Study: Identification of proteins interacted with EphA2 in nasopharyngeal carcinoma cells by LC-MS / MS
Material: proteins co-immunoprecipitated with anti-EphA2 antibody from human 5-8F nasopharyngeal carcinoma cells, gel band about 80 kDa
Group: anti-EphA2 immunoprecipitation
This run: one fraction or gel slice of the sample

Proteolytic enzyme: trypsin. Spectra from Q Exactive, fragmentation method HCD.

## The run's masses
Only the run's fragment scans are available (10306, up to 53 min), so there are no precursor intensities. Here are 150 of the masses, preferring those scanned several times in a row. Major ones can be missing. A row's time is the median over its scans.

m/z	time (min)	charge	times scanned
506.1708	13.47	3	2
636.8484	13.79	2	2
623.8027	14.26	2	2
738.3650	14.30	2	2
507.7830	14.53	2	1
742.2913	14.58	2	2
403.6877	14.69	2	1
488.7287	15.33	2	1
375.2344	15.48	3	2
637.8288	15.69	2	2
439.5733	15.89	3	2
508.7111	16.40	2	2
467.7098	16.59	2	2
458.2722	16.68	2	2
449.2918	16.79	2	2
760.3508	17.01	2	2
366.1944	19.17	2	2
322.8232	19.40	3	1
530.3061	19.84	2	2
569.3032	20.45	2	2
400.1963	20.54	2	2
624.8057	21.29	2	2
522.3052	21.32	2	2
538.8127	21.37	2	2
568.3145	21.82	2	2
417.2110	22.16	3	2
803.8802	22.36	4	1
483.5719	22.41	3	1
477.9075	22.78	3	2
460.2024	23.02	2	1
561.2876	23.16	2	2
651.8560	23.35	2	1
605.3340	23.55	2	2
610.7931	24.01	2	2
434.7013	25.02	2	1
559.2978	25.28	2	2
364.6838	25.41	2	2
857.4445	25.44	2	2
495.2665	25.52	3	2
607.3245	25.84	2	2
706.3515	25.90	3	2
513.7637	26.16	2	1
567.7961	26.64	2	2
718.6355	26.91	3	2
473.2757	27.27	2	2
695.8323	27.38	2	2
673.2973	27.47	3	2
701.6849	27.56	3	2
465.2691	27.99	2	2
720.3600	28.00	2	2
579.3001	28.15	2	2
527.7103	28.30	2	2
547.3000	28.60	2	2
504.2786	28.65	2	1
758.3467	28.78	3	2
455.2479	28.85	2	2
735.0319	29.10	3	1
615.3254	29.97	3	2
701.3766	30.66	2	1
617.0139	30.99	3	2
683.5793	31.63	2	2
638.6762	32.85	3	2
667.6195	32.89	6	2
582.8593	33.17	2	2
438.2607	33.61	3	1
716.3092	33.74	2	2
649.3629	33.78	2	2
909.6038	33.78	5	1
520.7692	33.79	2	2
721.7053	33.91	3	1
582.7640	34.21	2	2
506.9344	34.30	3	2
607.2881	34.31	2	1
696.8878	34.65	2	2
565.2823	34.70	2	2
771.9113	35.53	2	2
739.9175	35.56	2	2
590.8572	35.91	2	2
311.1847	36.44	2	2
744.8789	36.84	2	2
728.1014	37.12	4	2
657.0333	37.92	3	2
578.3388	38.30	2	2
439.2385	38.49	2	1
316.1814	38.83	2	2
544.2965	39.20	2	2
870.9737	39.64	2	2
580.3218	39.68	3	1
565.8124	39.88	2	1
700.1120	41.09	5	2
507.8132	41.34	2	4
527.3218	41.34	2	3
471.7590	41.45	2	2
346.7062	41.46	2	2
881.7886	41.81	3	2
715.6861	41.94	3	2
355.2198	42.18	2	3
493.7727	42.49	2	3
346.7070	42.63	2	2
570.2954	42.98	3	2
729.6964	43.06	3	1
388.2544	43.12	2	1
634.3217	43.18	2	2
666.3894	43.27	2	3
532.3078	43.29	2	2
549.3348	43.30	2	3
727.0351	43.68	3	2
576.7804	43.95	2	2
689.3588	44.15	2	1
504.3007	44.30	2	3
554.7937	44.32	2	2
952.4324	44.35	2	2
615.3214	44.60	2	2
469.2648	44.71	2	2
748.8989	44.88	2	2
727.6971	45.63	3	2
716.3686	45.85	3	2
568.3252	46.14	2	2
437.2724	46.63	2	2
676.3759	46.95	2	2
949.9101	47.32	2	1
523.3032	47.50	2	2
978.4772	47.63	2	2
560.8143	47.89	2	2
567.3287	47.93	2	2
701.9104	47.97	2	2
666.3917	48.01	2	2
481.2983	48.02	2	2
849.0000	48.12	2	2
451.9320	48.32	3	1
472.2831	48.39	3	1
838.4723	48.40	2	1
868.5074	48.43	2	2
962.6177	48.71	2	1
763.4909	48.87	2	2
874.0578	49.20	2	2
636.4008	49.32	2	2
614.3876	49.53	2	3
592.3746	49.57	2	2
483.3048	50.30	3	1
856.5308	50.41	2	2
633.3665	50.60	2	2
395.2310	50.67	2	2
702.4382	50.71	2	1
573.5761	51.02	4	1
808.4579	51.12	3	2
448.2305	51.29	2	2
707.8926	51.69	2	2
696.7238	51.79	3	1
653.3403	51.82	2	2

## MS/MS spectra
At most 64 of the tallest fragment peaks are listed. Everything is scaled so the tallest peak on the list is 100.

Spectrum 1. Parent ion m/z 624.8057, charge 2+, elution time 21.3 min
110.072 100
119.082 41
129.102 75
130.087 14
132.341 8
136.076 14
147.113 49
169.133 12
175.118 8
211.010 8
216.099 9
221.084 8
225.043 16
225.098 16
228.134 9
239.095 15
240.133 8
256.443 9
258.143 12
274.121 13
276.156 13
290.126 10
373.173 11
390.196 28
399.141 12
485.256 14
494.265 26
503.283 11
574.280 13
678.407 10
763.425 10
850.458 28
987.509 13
First choice: TC[Carbamidomethyl]HSFIINEK (0.99)
From: Eukaryotic translation initiation factor 3 subunit C-like protein (EIF3CL, B5ME19) (or a close relative)
Peak identities:
immonium H: 110.07
y1-H2O+: 129.10
y1+: 147.11
y3+: 390.20
y7+: 850.46
y8++: 494.27
int(HS): 225.10
y8-H2O++: 485.26
y1-NH3+: 130.09
y8+: 987.51
y2+: 276.16
y9++: 574.28
b3+: 399.14
y2-H2O+: 258.14
y3-NH3+: 373.17
y4+: 503.28
y6+: 763.43
int(IN): 228.13

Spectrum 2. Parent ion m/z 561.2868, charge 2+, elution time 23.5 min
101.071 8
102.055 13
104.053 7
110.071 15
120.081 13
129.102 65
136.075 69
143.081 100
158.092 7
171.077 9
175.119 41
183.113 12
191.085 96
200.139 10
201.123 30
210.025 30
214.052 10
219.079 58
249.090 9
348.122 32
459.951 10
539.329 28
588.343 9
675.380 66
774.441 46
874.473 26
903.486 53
First choice: SMEVSTQLAR (0.99)
From: Structural maintenance of chromosomes protein 3 (SMC3, Q9UQE7)
Peak identities:
a2+: 191.09
y6+: 675.38
b2+: 219.08
y8+: 903.49
y7+: 774.44
y1+: 175.12
b3+: 348.12
immonium E: 102.06
y5+: 588.34
immonium Q: 101.07
immonium M: 104.05
y1-NH3+: 158.09

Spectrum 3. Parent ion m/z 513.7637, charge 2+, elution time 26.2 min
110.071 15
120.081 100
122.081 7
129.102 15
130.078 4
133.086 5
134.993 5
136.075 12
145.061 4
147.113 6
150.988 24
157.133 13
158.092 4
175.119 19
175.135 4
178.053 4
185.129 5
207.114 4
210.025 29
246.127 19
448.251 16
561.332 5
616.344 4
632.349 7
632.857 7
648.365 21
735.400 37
First choice: SGFSSISVSR (0.99)
From: Keratin, type II cytoskeletal 6C (KRT6C, P48668) (or a close relative), a common contaminant
Peak identities:
immonium F: 120.08
y7+: 735.40
y6+: 648.37
y1+: 175.12
y4+: 448.25
y5+: 561.33
b2+: 145.06
y1-NH3+: 158.09

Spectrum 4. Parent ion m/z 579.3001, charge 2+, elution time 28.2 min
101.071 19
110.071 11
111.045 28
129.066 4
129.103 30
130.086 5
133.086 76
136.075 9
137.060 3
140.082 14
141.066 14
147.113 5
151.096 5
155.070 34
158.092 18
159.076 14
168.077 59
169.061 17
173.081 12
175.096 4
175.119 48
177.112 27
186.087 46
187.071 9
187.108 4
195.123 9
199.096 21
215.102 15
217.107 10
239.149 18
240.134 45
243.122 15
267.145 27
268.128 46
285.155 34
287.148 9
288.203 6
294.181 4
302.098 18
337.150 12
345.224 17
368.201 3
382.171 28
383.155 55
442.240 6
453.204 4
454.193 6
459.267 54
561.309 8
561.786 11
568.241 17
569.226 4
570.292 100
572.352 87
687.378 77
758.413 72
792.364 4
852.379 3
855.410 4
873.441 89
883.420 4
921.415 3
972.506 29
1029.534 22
First choice: QGVDADINGLR (0.99)
From: Keratin, type I cytoskeletal 9 (KRT9, P35527) (or a close relative), a common contaminant
Peak identities:
precursor-H2O++: 570.29
y8+: 873.44
y5+: 572.35
y6+: 687.38
y7+: 758.41
b2-H2O+: 168.08
b4-NH3+: 383.16
y4+: 459.27
y1+: 175.12
b3-NH3+: 268.13
b2+: 186.09
b3+: 285.16
y9+: 972.51
b4-H2O+: 382.17
b3-H2O+: 267.15
y10+: 1029.53
a1+: 101.07
int(DAD): 302.10
a2+: 158.09
y3+: 345.22
b2-NH3+: 169.06
b6-H2O+: 568.24
int(VD): 215.10
int(DA-CO): 159.08
int(DA): 187.07
y2+: 288.20
y4-NH3+: 442.24
b5-NH3+: 454.19
int(VD-CO): 187.11
b5-H2O+: 453.20
b9-H2O+: 852.38

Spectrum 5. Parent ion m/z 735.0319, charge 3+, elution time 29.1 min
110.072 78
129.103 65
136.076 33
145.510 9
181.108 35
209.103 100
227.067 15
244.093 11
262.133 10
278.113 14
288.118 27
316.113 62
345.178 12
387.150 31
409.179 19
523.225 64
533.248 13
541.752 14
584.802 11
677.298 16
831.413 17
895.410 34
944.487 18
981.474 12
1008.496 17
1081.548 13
First choice: HAAENPGKYNILGTNTIM[Oxidation]DK (0.90)
From: Heterogeneous nuclear ribonucleoprotein U (HNRNPU, Q00839)
Peak identities:
b2+: 209.10
immonium H: 110.07
y1-H2O+: 129.10
b5+: 523.23
a2+: 181.11
y8+: 895.41
immonium Y: 136.08
b4+: 409.18
y9+: 1008.50
y8-CH4SO+: 831.41
b7+: 677.30
b10++: 541.75
int(YN): 278.11
b10-NH3++: 533.25
y3-CH4SO+: 345.18
int(EN): 244.09
b3-H2O+: 262.13

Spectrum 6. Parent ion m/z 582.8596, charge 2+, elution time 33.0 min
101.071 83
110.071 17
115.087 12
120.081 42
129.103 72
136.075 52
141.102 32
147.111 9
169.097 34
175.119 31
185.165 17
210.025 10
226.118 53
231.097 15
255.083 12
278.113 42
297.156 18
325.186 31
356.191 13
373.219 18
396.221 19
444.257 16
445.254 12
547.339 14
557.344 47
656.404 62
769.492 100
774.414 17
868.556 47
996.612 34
First choice: APQVLVLAPTR (0.99)
From: Nucleolar RNA helicase 2 (DDX21, Q9NR30)
Peak identities:
y7+: 769.49
immonium Q: 101.07
y6+: 656.40
int(PQ): 226.12
y8+: 868.56
y5+: 557.34
y9+: 996.61
b2+: 169.10
a2+: 141.10
y1+: 175.12
int(PQV): 325.19
b4+: 396.22
y3+: 373.22
b3+: 297.16
y4+: 444.26
y10++: 547.34
y3-NH3+: 356.19

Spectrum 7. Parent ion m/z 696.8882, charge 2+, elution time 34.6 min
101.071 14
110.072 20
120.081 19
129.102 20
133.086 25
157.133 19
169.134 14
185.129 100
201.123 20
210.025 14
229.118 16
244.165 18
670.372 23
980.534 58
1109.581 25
First choice: IAVEPVNPSELPK (0.90)
From: 116 kDa U5 small nuclear ribonucleoprotein component (EFTUD2, Q15029)
Peak identities:
b2+: 185.13
y9+: 980.53
y10+: 1109.58
y6+: 670.37
int(VE-CO): 201.12
y1-H2O+: 129.10
a2+: 157.13
y2+: 244.17
int(VE): 229.12

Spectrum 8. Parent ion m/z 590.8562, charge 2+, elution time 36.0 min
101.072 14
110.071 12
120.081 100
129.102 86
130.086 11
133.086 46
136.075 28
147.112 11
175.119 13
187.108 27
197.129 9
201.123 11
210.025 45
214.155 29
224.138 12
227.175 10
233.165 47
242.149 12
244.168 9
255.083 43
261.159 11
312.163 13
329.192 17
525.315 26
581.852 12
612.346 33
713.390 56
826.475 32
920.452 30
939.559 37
First choice: QLLLTSPVPGR (0.99)
From: S1 RNA-binding domain-containing protein 1 (SRBD1, Q8N5C6)
Peak identities:
y7+: 713.39
y9+: 939.56
y6+: 612.35
y8+: 826.48
a2+: 214.16
y5+: 525.32
y3+: 329.19
a1+: 101.07
y3-NH3+: 312.16
y1+: 175.12
precursor-H2O++: 581.85
b2-H2O+: 224.14
b2+: 242.15

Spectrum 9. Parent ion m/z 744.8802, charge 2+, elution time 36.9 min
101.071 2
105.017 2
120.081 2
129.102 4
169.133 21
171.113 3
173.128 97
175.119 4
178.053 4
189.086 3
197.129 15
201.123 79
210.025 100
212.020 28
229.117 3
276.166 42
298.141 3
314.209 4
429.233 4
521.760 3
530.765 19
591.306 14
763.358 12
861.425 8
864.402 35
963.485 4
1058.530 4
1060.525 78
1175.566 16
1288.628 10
First choice: TVLDPVTGDLSDTR (0.99)
From: Splicing factor 3B subunit 3 (SF3B3, Q15393)
Peak identities:
a2+: 173.13
b2+: 201.12
y10+: 1060.53
y2+: 276.17
y8+: 864.40
int(PV-CO): 169.13
y10++: 530.77
y11+: 1175.57
int(PV): 197.13
y5+: 591.31
y7+: 763.36
y12+: 1288.63
b4+: 429.23
y1+: 175.12
y9+: 963.49
b3+: 314.21
y10-H2O++: 521.76
int(LD): 229.12

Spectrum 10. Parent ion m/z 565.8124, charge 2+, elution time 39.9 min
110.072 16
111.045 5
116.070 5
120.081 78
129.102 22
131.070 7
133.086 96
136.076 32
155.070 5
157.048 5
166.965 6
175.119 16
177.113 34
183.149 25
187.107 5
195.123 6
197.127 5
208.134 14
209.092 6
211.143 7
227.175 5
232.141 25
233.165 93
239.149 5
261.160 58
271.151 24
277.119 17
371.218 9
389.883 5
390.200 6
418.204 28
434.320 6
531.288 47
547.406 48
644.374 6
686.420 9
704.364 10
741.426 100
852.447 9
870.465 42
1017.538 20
First choice: IFEPILGEGR (0.99)
From: DNA polymerase delta catalytic subunit (POLD1, P28340)
Peak identities:
y7+: 741.43
a2+: 233.17
immonium F: 120.08
b2+: 261.16
y5+: 531.29
y8+: 870.47
y4+: 418.20
int(PI-CO): 183.15
y2+: 232.14
y9+: 1017.54
int(FE): 277.12
y1+: 175.12
y7++: 371.22
y8-H2O+: 852.45
int(PI): 211.14
y6+: 644.37
b3+: 390.20
int(IL): 227.18

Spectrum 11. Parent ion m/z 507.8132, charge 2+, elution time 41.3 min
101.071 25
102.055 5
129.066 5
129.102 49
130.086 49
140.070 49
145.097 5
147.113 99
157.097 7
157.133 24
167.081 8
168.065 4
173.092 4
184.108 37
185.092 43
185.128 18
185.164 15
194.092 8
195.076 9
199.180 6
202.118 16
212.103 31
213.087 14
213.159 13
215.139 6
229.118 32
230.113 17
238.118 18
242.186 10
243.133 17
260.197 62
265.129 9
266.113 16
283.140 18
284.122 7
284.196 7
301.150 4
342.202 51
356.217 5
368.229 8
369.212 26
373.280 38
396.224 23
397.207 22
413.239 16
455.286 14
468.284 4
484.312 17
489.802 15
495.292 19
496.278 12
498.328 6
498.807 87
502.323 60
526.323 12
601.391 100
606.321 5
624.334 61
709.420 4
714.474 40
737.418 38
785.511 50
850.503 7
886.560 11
First choice: QTALVELLK (0.99)
From: Albumin (ALB, P02769, Bos taurus), a common contaminant
Peak identities:
y5+: 601.39
y1+: 147.11
precursor-H2O++: 498.81
y2+: 260.20
b6-H2O+: 624.33
y4+: 502.32
int(LVE): 342.20
y7+: 785.51
y1-NH3+: 130.09
y1-H2O+: 129.10
y6+: 714.47
y3+: 373.28
b7-H2O+: 737.42
int(VE): 229.12
b2-H2O+: 212.10
a1+: 101.07
int(AL-CO): 157.13
b4-H2O+: 396.22
b4-NH3+: 397.21
b5-H2O+: 495.29
b3-H2O+: 283.14
int(AL): 185.13
int(EL): 243.13
b2+: 230.11
y4-H2O+: 484.31
a2+: 202.12
int(ALVE): 413.24
int(LV-CO): 185.16
int(LVEL): 455.29
b2-NH3+: 213.09
int(LV): 213.16
b5-NH3+: 496.28
y8+: 886.56
y2-H2O+: 242.19
int(ALV): 284.20
b8-H2O+: 850.50
b3-NH3+: 284.12
int(EL-CO): 215.14
immonium E: 102.06
int(TA-CO): 145.10
int(ELL): 356.22
int(TA): 173.09
b3+: 301.15

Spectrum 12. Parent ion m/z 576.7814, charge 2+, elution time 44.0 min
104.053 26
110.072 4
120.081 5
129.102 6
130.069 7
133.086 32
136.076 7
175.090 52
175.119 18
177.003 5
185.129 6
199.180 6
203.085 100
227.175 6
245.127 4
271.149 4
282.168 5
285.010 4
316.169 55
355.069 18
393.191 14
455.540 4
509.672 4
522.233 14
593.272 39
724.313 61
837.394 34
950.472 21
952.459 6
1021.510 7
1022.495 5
First choice: MALLMAEMSR (0.99)
From: Vinculin (VCL, P18206)
Peak identities:
b2+: 203.09
y6+: 724.31
b3+: 316.17
a2+: 175.09
y5+: 593.27
y7+: 837.39
immonium M: 104.05
y8+: 950.47
y1+: 175.12
y4+: 522.23
y3+: 393.19
y9+: 1021.51
int(LL-CO): 199.18
int(AL): 185.13
int(LL): 227.18
y2-NH3+: 245.13

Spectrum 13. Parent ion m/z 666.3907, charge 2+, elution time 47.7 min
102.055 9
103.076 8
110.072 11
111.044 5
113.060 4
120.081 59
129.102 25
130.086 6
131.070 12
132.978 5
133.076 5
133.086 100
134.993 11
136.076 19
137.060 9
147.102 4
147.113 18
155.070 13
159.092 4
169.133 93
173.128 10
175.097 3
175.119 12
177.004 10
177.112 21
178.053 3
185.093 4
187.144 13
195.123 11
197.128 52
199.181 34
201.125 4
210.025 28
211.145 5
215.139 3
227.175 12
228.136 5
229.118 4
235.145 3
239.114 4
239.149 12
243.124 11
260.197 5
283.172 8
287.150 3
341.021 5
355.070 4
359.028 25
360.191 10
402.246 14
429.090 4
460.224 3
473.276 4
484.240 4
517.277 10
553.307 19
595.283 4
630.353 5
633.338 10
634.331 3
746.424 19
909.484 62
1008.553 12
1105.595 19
First choice: LLPVYLNC[Carbamidomethyl]VLK (0.99)
From: Protein transport protein Sec24C (SEC24C, P53992)
Peak identities:
y7+: 909.48
a2+: 199.18
y1-H2O+: 129.10
immonium Y: 136.08
y9++: 553.31
y6+: 746.42
y1+: 147.11
b2+: 227.18
y8+: 1008.55
int(PVY): 360.19
y5+: 633.34
y1-NH3+: 130.09
y2+: 260.20
int(LPVY): 473.28

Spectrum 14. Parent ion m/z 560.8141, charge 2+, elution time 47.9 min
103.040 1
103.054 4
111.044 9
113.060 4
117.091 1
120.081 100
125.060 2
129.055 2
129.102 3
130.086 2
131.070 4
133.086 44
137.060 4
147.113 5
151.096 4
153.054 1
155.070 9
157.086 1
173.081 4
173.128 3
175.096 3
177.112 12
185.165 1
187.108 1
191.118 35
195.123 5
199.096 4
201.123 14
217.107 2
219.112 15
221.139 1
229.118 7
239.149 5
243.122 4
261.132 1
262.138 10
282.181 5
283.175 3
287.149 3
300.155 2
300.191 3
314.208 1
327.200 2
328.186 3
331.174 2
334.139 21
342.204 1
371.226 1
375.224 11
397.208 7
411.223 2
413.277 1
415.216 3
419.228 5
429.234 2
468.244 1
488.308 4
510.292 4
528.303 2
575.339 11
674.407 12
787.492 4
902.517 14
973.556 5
First choice: FADIVSILDK (0.99)
From: Ephrin type-A receptor 2 (EPHA2, P29317)
Peak identities:
immonium F: 120.08
a2+: 191.12
b3+: 334.14
b2+: 219.11
int(SI): 201.12
y8+: 902.52
y6+: 674.41
y3+: 375.22
y5+: 575.34
y2+: 262.14
int(DI): 229.12
y1+: 147.11
y9+: 973.56
int(IVS-H2O): 282.18
y7+: 787.49
y4+: 488.31
int(DIV): 328.19
int(DIVS): 415.22
int(SI-CO): 173.13
y1-H2O+: 129.10
int(IVS): 300.19
int(SILD): 429.23
y1-NH3+: 130.09
int(ADI): 300.16
int(VS): 187.11
int(ILD): 342.20
int(SIL): 314.21
int(IVSI): 413.28

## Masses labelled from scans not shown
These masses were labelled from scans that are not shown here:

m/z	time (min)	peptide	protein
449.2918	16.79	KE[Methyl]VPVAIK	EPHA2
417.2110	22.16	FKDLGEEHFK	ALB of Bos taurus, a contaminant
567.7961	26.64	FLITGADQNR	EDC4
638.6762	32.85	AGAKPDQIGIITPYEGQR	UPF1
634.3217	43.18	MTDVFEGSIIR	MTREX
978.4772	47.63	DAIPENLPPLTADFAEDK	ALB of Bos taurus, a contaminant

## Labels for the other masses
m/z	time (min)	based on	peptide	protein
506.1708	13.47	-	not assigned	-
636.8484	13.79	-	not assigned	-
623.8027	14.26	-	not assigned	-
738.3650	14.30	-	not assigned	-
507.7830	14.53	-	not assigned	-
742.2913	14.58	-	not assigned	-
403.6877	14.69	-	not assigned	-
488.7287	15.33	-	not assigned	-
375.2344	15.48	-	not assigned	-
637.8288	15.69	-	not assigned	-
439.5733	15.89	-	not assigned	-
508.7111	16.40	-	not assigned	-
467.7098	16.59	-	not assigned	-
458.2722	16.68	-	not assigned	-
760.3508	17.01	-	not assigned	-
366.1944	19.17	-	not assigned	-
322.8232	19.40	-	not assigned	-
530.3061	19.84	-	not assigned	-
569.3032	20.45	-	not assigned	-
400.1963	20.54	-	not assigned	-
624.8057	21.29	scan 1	TC[Carbamidomethyl]HSFIINEK	EIF3CL (or a close relative)
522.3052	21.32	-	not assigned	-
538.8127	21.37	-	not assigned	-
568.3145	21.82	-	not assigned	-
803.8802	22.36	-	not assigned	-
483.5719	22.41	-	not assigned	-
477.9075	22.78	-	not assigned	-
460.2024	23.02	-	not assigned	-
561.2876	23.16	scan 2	SMEVSTQLAR	SMC3
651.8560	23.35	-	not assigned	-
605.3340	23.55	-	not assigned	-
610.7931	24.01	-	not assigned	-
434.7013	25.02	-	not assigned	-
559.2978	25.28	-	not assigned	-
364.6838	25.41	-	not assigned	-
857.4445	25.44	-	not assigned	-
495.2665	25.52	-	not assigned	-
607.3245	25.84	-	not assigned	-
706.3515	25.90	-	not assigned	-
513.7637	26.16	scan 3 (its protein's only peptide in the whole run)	SGFSSISVSR	KRT6C (or a close relative), a contaminant (rests on one peptide)
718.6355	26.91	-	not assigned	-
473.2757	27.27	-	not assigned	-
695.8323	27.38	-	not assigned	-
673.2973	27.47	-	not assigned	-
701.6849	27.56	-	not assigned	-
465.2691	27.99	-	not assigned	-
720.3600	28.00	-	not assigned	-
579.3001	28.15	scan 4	QGVDADINGLR	KRT9 (or a close relative), a contaminant
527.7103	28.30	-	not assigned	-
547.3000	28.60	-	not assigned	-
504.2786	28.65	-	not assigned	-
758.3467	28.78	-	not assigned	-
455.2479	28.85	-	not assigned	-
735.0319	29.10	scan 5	HAAENPGKYNILGTNTIM[Oxidation]DK	HNRNPU
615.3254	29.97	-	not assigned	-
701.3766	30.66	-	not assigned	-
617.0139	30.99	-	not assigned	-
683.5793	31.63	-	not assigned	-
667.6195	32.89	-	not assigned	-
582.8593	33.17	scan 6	APQVLVLAPTR	DDX21
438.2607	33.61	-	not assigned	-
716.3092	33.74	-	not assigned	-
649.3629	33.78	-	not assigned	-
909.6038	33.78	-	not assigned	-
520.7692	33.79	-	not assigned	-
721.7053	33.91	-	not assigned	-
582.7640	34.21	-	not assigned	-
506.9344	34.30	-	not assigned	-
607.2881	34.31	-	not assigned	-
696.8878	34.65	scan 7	IAVEPVNPSELPK	EFTUD2
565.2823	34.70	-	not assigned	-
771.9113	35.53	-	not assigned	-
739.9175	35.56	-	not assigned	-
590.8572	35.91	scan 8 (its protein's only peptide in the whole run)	QLLLTSPVPGR	SRBD1 (rests on one peptide)
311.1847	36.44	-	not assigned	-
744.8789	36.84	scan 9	TVLDPVTGDLSDTR	SF3B3
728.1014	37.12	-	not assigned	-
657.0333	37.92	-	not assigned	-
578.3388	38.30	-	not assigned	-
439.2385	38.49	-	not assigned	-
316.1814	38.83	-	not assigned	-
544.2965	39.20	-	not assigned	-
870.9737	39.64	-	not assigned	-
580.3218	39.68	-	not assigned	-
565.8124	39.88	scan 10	IFEPILGEGR	POLD1
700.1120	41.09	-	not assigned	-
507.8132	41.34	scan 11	QTALVELLK	ALB of Bos taurus, a contaminant
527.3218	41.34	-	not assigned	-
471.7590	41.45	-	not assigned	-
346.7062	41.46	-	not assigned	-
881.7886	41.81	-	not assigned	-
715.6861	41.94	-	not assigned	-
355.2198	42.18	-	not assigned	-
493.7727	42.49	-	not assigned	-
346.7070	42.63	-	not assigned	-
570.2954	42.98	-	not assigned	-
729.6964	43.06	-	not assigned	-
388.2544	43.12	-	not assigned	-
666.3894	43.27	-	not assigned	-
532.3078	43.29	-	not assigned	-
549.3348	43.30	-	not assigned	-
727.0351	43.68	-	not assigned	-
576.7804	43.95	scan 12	MALLMAEMSR	VCL
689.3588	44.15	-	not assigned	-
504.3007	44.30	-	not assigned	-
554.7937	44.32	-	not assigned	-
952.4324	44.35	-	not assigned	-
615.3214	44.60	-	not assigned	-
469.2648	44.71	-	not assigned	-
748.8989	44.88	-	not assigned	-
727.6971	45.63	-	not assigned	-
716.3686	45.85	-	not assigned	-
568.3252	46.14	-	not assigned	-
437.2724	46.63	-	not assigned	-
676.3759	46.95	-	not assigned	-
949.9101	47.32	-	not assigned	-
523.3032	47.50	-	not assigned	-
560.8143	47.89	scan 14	FADIVSILDK	EPHA2
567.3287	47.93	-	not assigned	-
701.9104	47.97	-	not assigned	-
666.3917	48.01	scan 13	LLPVYLNC[Carbamidomethyl]VLK	SEC24C
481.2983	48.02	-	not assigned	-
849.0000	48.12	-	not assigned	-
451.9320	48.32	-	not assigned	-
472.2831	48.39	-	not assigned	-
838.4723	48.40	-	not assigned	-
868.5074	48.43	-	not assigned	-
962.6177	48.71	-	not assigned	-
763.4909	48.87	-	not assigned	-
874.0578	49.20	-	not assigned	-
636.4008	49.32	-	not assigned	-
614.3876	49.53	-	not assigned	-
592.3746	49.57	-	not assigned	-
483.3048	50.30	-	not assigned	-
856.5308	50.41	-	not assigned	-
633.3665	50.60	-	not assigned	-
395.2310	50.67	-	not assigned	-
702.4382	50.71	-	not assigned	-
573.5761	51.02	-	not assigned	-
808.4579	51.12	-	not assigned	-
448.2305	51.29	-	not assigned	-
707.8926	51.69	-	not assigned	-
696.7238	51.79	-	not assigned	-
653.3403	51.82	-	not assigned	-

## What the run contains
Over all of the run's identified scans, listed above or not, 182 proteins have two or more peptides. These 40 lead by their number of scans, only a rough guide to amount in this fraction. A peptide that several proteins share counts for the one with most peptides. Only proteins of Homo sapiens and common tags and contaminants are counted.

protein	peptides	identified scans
Albumin (ALB, P02769, Bos taurus), a common contaminant	76	125
Keratin, type II cytoskeletal 1 (KRT1, P04264), a common contaminant	44	63
Heterogeneous nuclear ribonucleoprotein U (HNRNPU, Q00839)	29	54
Ephrin type-A receptor 2 (EPHA2, P29317)	38	53
Keratin, type I cytoskeletal 10 (KRT10, P13645), a common contaminant	35	46
Keratin, type II cytoskeletal 2 epidermal (KRT2, P35908), a common contaminant	36	45
Keratin, type I cytoskeletal 9 (KRT9, P35527), a common contaminant	25	34
Vinculin (VCL, P18206)	26	29
Eukaryotic translation initiation factor 3 subunit C-like protein (EIF3CL, B5ME19) (or a close relative)	18	22
Protein phosphatase 1 regulatory subunit 12A (PPP1R12A, O14974)	17	20
Cullin-associated NEDD8-dissociated protein 1 (CAND1, Q86VP6)	17	19
Echinoderm microtubule-associated protein-like 4 (EML4, Q9HC35)	14	19
DNA replication licensing factor MCM2 (MCM2, P49736)	16	18
Regulator of nonsense transcripts 1 (UPF1, Q92900)	15	17
Protein CIP2A (CIP2A, Q8TCG1)	11	17
Keratin, type II cytoskeletal 5 (KRT5, P13647), a common contaminant	14	16
FACT complex subunit SPT16 (SUPT16H, Q9Y5B9)	14	16
DNA topoisomerase 1 (TOP1, P11387)	11	16
Importin-5 (IPO5, O00410)	14	15
ATP-citrate synthase (ACLY, P53396)	14	15
Keratin, type I cytoskeletal 14 (KRT14, P02533), a common contaminant	14	15
Trypsin (P00761, Sus scrofa), a common contaminant	6	15
DNA damage-binding protein 1 (DDB1, Q16531)	14	14
Splicing factor 3B subunit 3 (SF3B3, Q15393)	13	14
Hornerin (HRNR, Q86YZ3), a common contaminant	13	14
116 kDa U5 small nuclear ribonucleoprotein component (EFTUD2, Q15029)	12	14
RNA cytidine acetyltransferase (NAT10, Q9H0A0)	11	14
Nck-associated protein 1 (NCKAP1, Q9Y2A7)	12	13
26S proteasome non-ATPase regulatory subunit 1 (PSMD1, Q99460)	12	13
Nucleolin (NCL, P19338)	11	12
Ubiquitin-like modifier-activating enzyme 1 (UBA1, P22314)	11	12
Kinesin-1 heavy chain (KIF5B, P33176)	11	11
Albumin (ALB, P02768)	10	10
Staphylococcal nuclease domain-containing protein 1 (SND1, Q7KZF4)	8	10
Actin, cytoplasmic 2 (ACTG1, P63261) (or a close relative)	9	9
Alanine--tRNA ligase, cytoplasmic (AARS1, P49588)	9	9
Unconventional myosin-Ic (MYO1C, O00159)	9	9
Elongation factor 1-alpha 1 (EEF1A1, P68104) (or a close relative)	8	9
Beta-lactoglobulin (LGB, P02754, Bos taurus), a common contaminant	8	9
Sodium/potassium-transporting ATPase subunit alpha-1 (ATP1A1, P05023)	7	9